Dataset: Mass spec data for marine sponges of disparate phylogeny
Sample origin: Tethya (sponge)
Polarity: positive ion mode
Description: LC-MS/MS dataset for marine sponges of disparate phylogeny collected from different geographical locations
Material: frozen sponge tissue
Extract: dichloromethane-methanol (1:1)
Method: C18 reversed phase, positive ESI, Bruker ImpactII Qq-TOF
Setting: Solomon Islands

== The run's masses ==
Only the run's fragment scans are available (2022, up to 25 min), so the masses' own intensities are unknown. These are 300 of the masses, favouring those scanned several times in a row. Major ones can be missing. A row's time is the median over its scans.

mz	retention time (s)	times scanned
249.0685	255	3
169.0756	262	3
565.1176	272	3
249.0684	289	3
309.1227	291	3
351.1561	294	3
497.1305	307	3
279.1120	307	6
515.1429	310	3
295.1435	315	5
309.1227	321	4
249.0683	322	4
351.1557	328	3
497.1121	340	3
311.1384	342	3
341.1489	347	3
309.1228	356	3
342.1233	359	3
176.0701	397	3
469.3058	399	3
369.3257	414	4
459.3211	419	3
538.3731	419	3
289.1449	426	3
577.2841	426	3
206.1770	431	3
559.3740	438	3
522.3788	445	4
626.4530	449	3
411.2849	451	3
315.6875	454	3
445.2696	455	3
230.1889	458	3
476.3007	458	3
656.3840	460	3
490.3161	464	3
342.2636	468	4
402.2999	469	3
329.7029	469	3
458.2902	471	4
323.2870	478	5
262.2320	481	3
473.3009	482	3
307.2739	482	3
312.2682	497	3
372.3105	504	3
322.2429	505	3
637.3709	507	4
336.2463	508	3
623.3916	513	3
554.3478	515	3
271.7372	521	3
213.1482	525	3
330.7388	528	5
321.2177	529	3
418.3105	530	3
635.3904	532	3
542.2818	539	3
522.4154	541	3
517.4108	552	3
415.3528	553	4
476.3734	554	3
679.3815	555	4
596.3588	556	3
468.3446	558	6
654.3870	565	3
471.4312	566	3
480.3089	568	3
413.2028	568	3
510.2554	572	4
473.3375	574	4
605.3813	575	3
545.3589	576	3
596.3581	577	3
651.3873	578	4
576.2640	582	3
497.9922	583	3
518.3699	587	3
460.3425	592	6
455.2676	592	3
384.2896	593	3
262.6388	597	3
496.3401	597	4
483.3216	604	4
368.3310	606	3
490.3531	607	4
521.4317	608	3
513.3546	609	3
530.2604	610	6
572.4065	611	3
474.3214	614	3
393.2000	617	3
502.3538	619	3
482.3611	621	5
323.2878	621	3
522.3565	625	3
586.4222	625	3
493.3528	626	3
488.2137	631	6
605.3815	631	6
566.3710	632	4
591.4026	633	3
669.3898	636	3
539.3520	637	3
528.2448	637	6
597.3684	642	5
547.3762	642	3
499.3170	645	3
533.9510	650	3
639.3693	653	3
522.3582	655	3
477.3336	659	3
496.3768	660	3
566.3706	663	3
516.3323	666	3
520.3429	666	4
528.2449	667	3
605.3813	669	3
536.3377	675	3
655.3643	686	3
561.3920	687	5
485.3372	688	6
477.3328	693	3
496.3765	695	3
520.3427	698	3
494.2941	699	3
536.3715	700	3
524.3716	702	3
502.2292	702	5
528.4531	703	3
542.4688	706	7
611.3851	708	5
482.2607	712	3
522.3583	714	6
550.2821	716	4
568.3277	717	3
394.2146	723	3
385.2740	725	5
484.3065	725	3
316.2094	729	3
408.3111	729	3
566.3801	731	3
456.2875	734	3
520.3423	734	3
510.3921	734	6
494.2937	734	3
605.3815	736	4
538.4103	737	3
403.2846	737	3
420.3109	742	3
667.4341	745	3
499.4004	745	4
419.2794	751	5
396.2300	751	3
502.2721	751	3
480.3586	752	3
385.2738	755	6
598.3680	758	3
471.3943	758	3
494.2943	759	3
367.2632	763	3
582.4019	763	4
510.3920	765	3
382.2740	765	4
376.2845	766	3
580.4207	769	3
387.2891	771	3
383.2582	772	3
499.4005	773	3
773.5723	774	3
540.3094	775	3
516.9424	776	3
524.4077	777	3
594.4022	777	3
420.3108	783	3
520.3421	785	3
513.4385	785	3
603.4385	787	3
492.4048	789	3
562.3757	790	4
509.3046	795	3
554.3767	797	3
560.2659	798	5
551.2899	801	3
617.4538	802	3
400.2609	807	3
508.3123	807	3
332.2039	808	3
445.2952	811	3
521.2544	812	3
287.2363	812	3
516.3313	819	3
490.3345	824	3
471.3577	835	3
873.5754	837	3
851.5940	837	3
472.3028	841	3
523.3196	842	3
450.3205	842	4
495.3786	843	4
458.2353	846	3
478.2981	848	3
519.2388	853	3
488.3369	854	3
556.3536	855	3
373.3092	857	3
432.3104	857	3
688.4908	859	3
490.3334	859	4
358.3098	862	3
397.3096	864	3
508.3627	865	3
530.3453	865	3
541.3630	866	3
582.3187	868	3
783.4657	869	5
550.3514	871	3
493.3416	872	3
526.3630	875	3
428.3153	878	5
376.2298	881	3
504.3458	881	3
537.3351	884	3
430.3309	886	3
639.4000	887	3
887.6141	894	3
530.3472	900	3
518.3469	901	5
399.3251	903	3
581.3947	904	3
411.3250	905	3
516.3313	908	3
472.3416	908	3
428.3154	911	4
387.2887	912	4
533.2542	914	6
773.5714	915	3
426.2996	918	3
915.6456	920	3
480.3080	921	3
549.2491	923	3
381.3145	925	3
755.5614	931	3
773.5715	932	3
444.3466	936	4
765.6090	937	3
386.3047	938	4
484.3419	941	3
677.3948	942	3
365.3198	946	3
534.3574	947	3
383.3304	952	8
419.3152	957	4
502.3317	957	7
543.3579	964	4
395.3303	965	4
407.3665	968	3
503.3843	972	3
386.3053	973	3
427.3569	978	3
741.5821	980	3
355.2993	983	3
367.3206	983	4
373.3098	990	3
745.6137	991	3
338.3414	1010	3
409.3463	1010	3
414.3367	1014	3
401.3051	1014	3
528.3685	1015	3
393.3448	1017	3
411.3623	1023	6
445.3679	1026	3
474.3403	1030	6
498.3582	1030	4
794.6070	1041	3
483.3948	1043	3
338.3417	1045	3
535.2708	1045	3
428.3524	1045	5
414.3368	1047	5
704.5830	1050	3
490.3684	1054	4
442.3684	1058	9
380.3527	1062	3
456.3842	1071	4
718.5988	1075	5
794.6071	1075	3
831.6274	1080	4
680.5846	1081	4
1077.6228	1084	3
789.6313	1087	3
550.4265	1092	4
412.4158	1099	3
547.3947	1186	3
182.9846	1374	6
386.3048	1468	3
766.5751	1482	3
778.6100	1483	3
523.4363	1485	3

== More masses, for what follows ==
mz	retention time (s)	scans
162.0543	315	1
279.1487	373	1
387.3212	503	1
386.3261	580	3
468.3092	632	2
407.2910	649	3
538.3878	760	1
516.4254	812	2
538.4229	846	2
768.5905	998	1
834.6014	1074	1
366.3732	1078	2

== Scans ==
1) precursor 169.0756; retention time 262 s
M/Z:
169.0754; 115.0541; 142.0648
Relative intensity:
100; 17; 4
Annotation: Tentatively Norharman, c1ccc2c(c1)[nH]c1cnccc12 (C11H8N2, [M+H]+). Estimated probability 0.54. Class: Indoles and derivatives.
Assigned peaks:
- 115.0541 = C9H7+ loss of C2H2N2
- 142.0648 = C10H8N+ loss of HCN
- 169.0754 = C11H9N2+ precursor
Chance of each structure for C11H8N2 [M+H]+:
- Norharman, c1ccc2c(c1)[nH]c1cnccc12 (54%)
- 5-Carboline, c1ccc2c(c1)[nH]c1ccncc12 (4%)
- none of these (42%)

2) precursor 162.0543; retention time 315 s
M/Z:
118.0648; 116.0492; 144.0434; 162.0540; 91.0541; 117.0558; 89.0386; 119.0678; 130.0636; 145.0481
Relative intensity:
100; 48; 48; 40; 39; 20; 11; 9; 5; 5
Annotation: Level 2: Indole-3-carboxylic acid | C9H7NO2 | [M+H]+ | O=C(O)c1c[nH]c2ccccc12. Class: Organoheterocyclic compounds > Indoles and derivatives.
Assigned peaks:
- 89.0386 = C7H5+ loss of C2H3NO2
- 91.0541 = C7H7+ loss of C2HNO2
- 116.0492 = C8H6N+ loss of CH2O2
- 118.0648 = C8H8N+ loss of CO2
- 144.0434 = C9H6NO+ loss of H2O
- 162.0540 = C9H8NO2+ precursor

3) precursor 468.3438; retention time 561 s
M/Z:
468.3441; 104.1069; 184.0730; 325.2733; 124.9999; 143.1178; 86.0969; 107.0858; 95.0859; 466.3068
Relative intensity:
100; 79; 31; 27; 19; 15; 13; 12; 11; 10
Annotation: A weak lead: LPC O-15:0, C23H50NO6P, [M+H]+. Estimated probability 0.61.
Assigned peaks:
- 86.0969 = C5H12N+
- 95.0859 = C7H11+
- 104.1069 = C5H14NO+
- 107.0858 = C8H11+
- 124.9999 = C2H6O4P+
- 184.0730 = C5H15NO4P+
- 325.2733 = C20H37O3+
- 468.3441 = C23H51NO6P+ precursor

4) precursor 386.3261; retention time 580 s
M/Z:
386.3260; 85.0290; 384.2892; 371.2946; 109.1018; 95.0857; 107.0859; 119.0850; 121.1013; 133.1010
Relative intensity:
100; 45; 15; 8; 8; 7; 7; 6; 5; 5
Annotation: Lipid: CAR 15:0 (C22H43NO4, [M+H]+).
Assigned peaks:
- 85.0290 = C4H5O2+
- 95.0857 = C7H11+
- 107.0859 = C8H11+
- 109.1018 = C8H13+
- 119.0850 = C9H11+
- 386.3260 = C22H44NO4+ precursor

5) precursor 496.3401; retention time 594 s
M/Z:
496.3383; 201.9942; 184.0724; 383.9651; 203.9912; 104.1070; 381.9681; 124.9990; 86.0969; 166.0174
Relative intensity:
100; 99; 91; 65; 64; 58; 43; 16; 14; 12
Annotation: Level 3: LPC 16:0 | C24H50NO7P | [M+H]+.
Assigned peaks:
- 86.0969 = C5H12N+
- 104.1070 = C5H14NO+
- 124.9990 = C2H6O4P+
- 184.0724 = C5H15NO4P+
- 496.3383 = C24H51NO7P+ precursor

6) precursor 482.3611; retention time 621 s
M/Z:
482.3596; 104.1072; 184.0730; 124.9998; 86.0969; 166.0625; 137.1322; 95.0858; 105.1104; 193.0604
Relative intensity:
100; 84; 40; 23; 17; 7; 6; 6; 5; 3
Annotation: C24H52NO6P, seen as [M+H]+: LPC O-16:0. Belongs to ether lysophosphatidylcholine.
Assigned peaks:
- 86.0969 = C5H12N+
- 104.1072 = C5H14NO+
- 124.9998 = C2H6O4P+
- 166.0625 = C5H13NO3P+
- 184.0730 = C5H15NO4P+
- 482.3596 = C24H53NO6P+ precursor

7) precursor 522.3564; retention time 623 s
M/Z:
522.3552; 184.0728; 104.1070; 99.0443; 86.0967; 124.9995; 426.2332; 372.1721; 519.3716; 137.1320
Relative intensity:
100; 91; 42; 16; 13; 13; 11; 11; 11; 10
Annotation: Lipid: LPC 18:1 (C26H52NO7P, [M+H]+).
Assigned peaks:
- 86.0967 = C5H12N+
- 99.0443 = C5H7O2+
- 104.1070 = C5H14NO+
- 124.9995 = C2H6O4P+
- 184.0728 = C5H15NO4P+
- 522.3552 = C26H53NO7P+ precursor

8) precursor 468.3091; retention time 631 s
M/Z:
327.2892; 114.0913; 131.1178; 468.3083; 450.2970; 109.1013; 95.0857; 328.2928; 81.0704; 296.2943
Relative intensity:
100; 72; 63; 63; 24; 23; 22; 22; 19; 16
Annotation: [M+H]+ of LPE 17:0, C22H46NO7P (rule-based lipid annotation). The spectrum gives chain length, not branching or attachment site.
Assigned peaks:
- 81.0704 = C6H9+
- 95.0857 = C7H11+
- 109.1013 = C8H13+
- 114.0913 = C6H12NO+
- 296.2943 = C19H38NO+ loss of C3H9O6P
- 327.2892 = C20H39O3+ loss of C2H8NO4P
- 450.2970 = C22H45NO6P+ loss of H2O
- 468.3083 = C22H47NO7P+ precursor

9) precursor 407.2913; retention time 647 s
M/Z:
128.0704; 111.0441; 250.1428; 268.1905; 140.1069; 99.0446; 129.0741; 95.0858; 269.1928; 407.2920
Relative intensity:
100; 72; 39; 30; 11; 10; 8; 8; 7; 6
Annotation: [M+H]+ of C23H38N2O4, probably Ypaoamide B, COC(=CC(=O)N1C(=O)C=CC1CC(C)C)CCNC(=O)CCCCC(C)(C)C. Estimated probability 0.74. Class: Carboxylic acids and derivatives.
Assigned peaks:
- 95.0858 = C7H11+
- 99.0446 = C5H7O2+
- 111.0441 = C6H7O2+
- 128.0704 = C6H10NO2+
- 140.1069 = C8H14NO+ (*N1C(=O)C=CC1CC(C)C)
- 250.1428 = C14H20NO3+ (*CCC(=CC(=O)N1C(=O)C=CC1CC(C)C)OC)
- 268.1905 = C15H26NO3+ (*C(=O)C=C(CCNC(=O)CCCCC(C)(C)C)OC)
- 407.2920 = C23H39N2O4+ precursor
Chance of each structure for C23H38N2O4 [M+H]+:
- Ypaoamide B, COC(=CC(=O)N1C(=O)C=CC1CC(C)C)CCNC(=O)CCCCC(C)(C)C (74%)
- none of these (26%)

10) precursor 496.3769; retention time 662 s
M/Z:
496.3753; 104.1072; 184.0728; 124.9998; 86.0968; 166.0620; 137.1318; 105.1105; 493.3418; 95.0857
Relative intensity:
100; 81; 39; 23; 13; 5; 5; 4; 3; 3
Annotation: Likely the lipid LPC O-17:0 (C25H54NO6P, [M+H]+). Estimated probability 0.78.
Assigned peaks:
- 86.0968 = C5H12N+
- 104.1072 = C5H14NO+
- 124.9998 = C2H6O4P+
- 166.0620 = C5H13NO3P+
- 184.0728 = C5H15NO4P+
- 496.3753 = C25H55NO6P+ precursor

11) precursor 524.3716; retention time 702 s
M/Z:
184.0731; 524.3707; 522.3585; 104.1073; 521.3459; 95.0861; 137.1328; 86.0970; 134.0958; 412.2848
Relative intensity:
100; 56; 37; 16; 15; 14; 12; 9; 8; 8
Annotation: [M+H]+ of LPC 18:0, C26H54NO7P (rule-based lipid annotation).
Assigned peaks:
- 86.0970 = C5H12N+
- 95.0861 = C7H11+
- 104.1073 = C5H14NO+
- 134.0958 = C9H12N+
- 184.0731 = C5H15NO4P+
- 412.2848 = C19H43NO6P+ loss of C7H12O
- 524.3707 = C26H55NO7P+ precursor

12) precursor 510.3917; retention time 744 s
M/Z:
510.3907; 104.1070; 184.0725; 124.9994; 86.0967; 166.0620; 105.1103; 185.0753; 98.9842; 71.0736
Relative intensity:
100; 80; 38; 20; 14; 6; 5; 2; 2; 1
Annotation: LPC O-18:0, C26H56NO6P, [M+H]+ (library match). Compound class: ether lysophosphatidylcholine.
Assigned peaks:
- 86.0967 = C5H12N+
- 98.9842 = H4O4P+
- 104.1070 = C5H14NO+
- 124.9994 = C2H6O4P+
- 166.0620 = C5H13NO3P+
- 184.0725 = C5H15NO4P+
- 510.3907 = C26H57NO6P+ precursor

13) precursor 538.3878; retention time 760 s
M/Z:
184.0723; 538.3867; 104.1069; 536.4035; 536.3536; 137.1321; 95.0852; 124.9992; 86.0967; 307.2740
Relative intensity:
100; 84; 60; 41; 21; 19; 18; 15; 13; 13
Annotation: [M+H]+ of LPC 19:0, C27H56NO7P (rule-based lipid annotation).
Assigned peaks:
- 86.0967 = C5H12N+
- 95.0852 = C7H11+
- 104.1069 = C5H14NO+
- 124.9992 = C2H6O4P+
- 184.0723 = C5H15NO4P+
- 538.3867 = C27H57NO7P+ precursor

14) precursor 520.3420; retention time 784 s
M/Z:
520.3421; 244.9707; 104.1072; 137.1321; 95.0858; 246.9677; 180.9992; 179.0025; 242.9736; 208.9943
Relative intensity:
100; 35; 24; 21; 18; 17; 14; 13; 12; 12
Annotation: Level 3: LPC 18:2 | C26H50NO7P | [M+H]+.
Assigned peaks:
- 95.0858 = C7H11+
- 104.1072 = C5H14NO+
- 520.3421 = C26H51NO7P+ precursor

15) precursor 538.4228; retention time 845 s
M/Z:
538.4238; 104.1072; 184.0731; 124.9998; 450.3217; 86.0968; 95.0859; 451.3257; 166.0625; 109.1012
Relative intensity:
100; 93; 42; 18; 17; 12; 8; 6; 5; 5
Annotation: A weak lead: LPC O-20:0, C28H60NO6P, [M+H]+. Estimated probability 0.66.
Assigned peaks:
- 86.0968 = C5H12N+
- 95.0859 = C7H11+
- 104.1072 = C5H14NO+
- 109.1012 = C8H13+
- 124.9998 = C2H6O4P+
- 166.0625 = C5H13NO3P+
- 184.0731 = C5H15NO4P+
- 538.4238 = C28H61NO6P+ precursor

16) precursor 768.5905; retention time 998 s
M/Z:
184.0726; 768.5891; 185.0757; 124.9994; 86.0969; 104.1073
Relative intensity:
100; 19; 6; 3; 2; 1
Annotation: Level 3: PC O-36:4 | C44H82NO7P | [M+H]+.
Assigned peaks:
- 184.0726 = C5H15NO4P+
- 768.5891 = C44H83NO7P+ precursor

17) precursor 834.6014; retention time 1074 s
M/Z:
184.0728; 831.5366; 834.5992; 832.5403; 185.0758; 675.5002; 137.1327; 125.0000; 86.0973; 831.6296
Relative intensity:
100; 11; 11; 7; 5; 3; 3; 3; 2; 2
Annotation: phosphatidylcholine; PC 40:6; C48H84NO8P; [M+H]+.
Assigned peaks:
- 184.0728 = C5H15NO4P+
- 834.5992 = C48H85NO8P+ precursor

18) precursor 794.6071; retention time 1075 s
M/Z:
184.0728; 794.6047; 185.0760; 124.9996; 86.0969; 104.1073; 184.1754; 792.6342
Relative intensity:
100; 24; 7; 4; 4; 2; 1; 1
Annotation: Lipid: PC O-38:5 (C46H84NO7P, [M+H]+).
Assigned peaks:
- 124.9996 = C2H6O4P+
- 184.0728 = C5H15NO4P+
- 794.6047 = C46H85NO7P+ precursor

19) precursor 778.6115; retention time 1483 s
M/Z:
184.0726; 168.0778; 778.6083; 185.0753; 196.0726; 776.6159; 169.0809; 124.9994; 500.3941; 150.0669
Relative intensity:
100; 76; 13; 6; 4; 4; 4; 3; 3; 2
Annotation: Likely the lipid PC O-38:4 (C46H86NO7P, [M+H-H2O]+). Estimated probability 0.81.
Assigned peaks:
- 168.0778 = C5H15NO3P+
- 184.0726 = C5H15NO4P+
- 196.0726 = C6H15NO4P+
- 778.6083 = C46H85NO6P+ precursor

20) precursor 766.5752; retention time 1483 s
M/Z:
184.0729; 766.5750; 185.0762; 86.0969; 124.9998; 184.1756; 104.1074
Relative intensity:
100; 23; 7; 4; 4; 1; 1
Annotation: [M+H]+ of PC O-36:5, C44H80NO7P (rule-based lipid annotation).
Assigned peaks:
- 86.0969 = C5H12N+
- 124.9998 = C2H6O4P+
- 184.0729 = C5H15NO4P+
- 766.5750 = C44H81NO7P+ precursor

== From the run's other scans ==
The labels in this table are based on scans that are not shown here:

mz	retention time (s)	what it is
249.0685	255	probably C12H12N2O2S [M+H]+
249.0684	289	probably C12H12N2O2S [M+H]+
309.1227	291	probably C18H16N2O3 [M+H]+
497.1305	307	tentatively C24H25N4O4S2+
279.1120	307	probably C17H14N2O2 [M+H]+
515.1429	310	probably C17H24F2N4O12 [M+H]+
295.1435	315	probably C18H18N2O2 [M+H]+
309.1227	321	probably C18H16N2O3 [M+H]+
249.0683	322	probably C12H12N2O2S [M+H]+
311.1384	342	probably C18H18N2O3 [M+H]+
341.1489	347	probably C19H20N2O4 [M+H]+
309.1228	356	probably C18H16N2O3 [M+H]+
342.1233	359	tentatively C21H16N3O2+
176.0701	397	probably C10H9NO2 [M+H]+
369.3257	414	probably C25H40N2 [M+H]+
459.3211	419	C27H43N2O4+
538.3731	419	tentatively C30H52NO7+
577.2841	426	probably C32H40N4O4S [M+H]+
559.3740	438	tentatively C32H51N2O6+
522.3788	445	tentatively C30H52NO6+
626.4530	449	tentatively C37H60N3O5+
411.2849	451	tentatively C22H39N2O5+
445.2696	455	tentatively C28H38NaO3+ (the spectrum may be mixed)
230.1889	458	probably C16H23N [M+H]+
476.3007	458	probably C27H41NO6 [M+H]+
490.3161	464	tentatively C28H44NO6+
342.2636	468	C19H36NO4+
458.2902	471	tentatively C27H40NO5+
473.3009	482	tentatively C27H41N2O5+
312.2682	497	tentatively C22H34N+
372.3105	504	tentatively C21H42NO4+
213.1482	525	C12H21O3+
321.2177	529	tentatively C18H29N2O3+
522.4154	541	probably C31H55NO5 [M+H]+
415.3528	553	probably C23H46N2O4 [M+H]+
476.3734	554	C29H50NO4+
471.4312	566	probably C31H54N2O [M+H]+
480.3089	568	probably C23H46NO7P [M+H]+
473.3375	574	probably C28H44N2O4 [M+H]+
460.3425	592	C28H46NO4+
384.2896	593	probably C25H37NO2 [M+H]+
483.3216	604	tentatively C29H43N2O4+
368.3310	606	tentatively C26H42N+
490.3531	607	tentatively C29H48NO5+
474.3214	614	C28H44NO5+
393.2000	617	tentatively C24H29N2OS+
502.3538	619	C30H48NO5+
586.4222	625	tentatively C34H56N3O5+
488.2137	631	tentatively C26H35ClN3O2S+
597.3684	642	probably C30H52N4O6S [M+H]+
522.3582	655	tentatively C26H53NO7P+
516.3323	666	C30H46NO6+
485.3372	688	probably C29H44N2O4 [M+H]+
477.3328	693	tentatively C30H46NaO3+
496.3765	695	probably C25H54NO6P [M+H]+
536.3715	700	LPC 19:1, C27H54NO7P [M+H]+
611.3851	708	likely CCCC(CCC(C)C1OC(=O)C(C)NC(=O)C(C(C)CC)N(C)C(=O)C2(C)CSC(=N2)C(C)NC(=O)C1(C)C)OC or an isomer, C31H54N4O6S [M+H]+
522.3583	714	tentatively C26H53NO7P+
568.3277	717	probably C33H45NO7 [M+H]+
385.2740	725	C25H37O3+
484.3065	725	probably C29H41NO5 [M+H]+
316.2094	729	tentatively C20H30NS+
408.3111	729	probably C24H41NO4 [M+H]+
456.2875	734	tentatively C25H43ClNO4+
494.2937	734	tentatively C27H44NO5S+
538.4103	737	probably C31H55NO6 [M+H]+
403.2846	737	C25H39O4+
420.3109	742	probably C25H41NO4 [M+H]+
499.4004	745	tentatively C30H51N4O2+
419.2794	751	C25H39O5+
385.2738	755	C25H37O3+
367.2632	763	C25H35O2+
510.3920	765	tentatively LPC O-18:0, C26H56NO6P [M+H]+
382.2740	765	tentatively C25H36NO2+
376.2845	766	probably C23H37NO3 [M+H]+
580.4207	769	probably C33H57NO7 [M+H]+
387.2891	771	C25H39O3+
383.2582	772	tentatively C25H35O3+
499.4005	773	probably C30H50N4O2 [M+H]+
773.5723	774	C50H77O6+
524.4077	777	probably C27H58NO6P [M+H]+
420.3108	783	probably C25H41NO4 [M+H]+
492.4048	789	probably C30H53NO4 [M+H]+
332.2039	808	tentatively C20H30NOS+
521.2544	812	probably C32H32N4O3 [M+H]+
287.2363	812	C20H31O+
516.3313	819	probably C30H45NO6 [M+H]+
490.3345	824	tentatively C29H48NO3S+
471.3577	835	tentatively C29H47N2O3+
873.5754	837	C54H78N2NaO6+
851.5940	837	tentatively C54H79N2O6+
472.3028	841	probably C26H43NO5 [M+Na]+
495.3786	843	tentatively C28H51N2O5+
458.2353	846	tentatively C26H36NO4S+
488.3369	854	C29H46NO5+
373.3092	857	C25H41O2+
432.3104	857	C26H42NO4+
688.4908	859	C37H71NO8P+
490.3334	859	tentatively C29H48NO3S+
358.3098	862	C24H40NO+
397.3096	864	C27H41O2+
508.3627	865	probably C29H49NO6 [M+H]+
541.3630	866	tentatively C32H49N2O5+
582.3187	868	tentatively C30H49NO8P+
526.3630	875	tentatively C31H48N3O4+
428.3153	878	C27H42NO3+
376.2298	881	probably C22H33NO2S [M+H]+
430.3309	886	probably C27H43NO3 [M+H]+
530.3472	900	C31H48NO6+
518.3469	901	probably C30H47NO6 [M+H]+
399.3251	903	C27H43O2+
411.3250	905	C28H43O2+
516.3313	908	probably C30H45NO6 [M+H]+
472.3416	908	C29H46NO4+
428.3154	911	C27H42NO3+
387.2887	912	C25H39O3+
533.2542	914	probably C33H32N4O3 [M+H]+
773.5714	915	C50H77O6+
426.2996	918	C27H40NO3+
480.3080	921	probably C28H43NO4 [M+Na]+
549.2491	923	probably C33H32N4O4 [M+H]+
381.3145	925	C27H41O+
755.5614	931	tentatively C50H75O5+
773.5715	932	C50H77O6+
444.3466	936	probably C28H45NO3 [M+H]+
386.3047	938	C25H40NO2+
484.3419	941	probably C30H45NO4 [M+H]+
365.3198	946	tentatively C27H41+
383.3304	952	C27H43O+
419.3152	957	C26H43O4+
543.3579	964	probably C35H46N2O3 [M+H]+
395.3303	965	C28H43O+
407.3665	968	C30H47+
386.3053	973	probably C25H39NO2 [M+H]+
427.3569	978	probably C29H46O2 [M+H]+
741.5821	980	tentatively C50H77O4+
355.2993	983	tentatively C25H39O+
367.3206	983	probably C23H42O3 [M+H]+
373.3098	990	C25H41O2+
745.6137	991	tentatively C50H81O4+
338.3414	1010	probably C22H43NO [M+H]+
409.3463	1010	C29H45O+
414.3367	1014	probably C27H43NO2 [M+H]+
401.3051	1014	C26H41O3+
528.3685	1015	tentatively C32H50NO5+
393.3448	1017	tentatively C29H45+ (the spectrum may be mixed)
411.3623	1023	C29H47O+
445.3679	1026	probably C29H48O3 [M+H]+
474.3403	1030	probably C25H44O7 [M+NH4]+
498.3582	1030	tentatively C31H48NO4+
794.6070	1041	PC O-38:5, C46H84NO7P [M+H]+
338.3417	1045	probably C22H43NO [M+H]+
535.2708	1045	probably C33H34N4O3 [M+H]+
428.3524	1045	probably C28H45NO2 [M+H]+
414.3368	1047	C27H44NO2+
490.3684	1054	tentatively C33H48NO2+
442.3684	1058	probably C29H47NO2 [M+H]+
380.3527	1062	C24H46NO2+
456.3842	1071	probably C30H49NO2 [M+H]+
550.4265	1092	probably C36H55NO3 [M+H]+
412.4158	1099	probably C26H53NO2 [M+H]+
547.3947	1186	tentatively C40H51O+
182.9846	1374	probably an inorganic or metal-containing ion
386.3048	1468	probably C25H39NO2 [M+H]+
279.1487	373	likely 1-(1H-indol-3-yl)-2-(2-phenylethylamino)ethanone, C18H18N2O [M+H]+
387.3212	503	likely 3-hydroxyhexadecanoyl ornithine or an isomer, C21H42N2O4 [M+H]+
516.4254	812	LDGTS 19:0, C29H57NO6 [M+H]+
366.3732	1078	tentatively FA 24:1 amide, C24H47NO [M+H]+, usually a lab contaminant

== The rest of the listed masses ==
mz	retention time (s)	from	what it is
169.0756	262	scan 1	tentatively Norharman, C11H8N2 [M+H]+
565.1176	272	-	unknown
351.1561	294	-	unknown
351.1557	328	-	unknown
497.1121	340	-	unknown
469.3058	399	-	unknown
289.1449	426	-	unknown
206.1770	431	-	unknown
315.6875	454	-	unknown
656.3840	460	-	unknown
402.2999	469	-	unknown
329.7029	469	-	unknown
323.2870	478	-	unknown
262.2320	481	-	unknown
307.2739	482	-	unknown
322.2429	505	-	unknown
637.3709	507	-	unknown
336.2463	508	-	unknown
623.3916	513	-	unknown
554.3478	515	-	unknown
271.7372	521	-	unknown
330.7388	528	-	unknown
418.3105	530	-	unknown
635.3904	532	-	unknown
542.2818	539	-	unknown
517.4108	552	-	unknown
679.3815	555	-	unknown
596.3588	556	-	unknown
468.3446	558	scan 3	tentatively LPC O-15:0, C23H50NO6P [M+H]+
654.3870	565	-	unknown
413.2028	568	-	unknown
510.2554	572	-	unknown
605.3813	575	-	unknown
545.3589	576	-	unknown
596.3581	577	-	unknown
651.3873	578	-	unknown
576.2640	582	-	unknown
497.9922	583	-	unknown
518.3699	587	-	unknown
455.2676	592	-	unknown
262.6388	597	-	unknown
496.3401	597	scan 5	LPC 16:0, C24H50NO7P [M+H]+
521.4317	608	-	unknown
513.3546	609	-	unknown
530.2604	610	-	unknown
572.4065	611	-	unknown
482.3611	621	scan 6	putatively LPC O-16:0, C24H52NO6P [M+H]+
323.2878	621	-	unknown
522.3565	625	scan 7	LPC 18:1, C26H52NO7P [M+H]+
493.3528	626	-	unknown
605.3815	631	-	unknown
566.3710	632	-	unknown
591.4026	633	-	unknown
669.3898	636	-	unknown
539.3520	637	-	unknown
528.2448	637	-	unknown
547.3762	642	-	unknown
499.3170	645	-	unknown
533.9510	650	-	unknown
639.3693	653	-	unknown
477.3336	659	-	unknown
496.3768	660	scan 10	likely LPC O-17:0, C25H54NO6P [M+H]+
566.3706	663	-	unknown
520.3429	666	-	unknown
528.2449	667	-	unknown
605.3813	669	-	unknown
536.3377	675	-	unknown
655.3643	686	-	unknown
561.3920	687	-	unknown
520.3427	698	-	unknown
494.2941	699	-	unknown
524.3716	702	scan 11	LPC 18:0, C26H54NO7P [M+H]+
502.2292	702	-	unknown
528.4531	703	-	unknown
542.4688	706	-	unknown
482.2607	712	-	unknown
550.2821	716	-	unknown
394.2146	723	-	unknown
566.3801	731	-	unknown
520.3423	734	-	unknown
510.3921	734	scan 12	putatively LPC O-18:0, C26H56NO6P [M+H]+
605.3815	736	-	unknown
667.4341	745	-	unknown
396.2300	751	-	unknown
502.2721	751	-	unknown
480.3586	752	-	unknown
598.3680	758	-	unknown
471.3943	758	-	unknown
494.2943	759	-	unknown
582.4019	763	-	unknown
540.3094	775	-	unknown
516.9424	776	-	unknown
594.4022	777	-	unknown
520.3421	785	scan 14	LPC 18:2, C26H50NO7P [M+H]+
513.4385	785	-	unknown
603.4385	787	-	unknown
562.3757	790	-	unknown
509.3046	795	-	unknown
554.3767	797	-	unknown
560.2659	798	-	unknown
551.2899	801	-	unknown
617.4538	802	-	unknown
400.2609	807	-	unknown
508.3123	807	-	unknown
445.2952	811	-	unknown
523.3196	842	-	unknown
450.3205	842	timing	probably [M+H]+ of the molecule that gives 472.3028 (C26H43NO5)
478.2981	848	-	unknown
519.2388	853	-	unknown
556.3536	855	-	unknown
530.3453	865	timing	probably [M+Na]+ of the molecule that gives 508.3627 (C29H49NO6)
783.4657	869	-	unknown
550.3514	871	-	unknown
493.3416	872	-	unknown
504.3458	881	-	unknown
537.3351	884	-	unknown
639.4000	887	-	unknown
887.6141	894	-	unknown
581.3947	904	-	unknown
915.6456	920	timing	probably [2M+H]+ of the molecule that gives 480.3080 (C28H43NO4)
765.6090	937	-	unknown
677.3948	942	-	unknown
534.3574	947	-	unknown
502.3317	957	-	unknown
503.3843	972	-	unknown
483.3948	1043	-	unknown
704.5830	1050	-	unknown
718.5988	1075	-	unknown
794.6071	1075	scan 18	PC O-38:5, C46H84NO7P [M+H]+
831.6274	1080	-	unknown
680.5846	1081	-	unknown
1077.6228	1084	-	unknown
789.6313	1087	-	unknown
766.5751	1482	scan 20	PC O-36:5, C44H80NO7P [M+H]+
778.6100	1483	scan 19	likely PC O-38:4, C46H86NO7P [M+H-H2O]+
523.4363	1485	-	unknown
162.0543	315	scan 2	putatively Indole-3-carboxylic acid, C9H7NO2 [M+H]+
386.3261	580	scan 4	CAR 15:0, C22H43NO4 [M+H]+
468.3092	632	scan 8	LPE 17:0, C22H46NO7P [M+H]+
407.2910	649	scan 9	likely Ypaoamide B, C23H38N2O4 [M+H]+
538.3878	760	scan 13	LPC 19:0, C27H56NO7P [M+H]+
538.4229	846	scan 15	tentatively LPC O-20:0, C28H60NO6P [M+H]+
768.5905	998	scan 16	PC O-36:4, C44H82NO7P [M+H]+
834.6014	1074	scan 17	PC 40:6, C48H84NO8P [M+H]+

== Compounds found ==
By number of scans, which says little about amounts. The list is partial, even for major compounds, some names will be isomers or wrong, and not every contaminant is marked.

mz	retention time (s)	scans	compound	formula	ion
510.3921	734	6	putatively LPC O-18:0	C26H56NO6P	[M+H]+
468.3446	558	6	tentatively LPC O-15:0	C23H50NO6P	[M+H]+
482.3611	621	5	putatively LPC O-16:0	C24H52NO6P	[M+H]+
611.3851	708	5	likely CCCC(CCC(C)C1OC(=O)C(C)NC(=O)C(C(C)CC)N(C)C(=O)C2(C)CSC(=N2)C(C)NC(=O)C1(C)C)OC or an isomer	C31H54N4O6S	[M+H]+
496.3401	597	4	LPC 16:0	C24H50NO7P	[M+H]+
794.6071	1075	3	PC O-38:5	C46H84NO7P	[M+H]+
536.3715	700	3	LPC 19:1	C27H54NO7P	[M+H]+
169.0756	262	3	tentatively Norharman	C11H8N2	[M+H]+
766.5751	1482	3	PC O-36:5	C44H80NO7P	[M+H]+
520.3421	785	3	LPC 18:2	C26H50NO7P	[M+H]+
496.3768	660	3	likely LPC O-17:0	C25H54NO6P	[M+H]+
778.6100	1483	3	likely PC O-38:4	C46H86NO7P	[M+H-H2O]+
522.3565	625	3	LPC 18:1	C26H52NO7P	[M+H]+
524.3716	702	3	LPC 18:0	C26H54NO7P	[M+H]+
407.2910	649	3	likely Ypaoamide B	C23H38N2O4	[M+H]+
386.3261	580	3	CAR 15:0	C22H43NO4	[M+H]+
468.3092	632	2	LPE 17:0	C22H46NO7P	[M+H]+
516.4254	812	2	LDGTS 19:0	C29H57NO6	[M+H]+
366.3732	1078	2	tentatively FA 24:1 amide, usually a lab contaminant	C24H47NO	[M+H]+
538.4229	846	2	tentatively LPC O-20:0	C28H60NO6P	[M+H]+
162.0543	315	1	putatively Indole-3-carboxylic acid	C9H7NO2	[M+H]+
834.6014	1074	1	PC 40:6	C48H84NO8P	[M+H]+
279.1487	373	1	likely 1-(1H-indol-3-yl)-2-(2-phenylethylamino)ethanone	C18H18N2O	[M+H]+
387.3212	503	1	likely 3-hydroxyhexadecanoyl ornithine or an isomer	C21H42N2O4	[M+H]+
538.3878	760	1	LPC 19:0	C27H56NO7P	[M+H]+
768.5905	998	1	PC O-36:4	C44H82NO7P	[M+H]+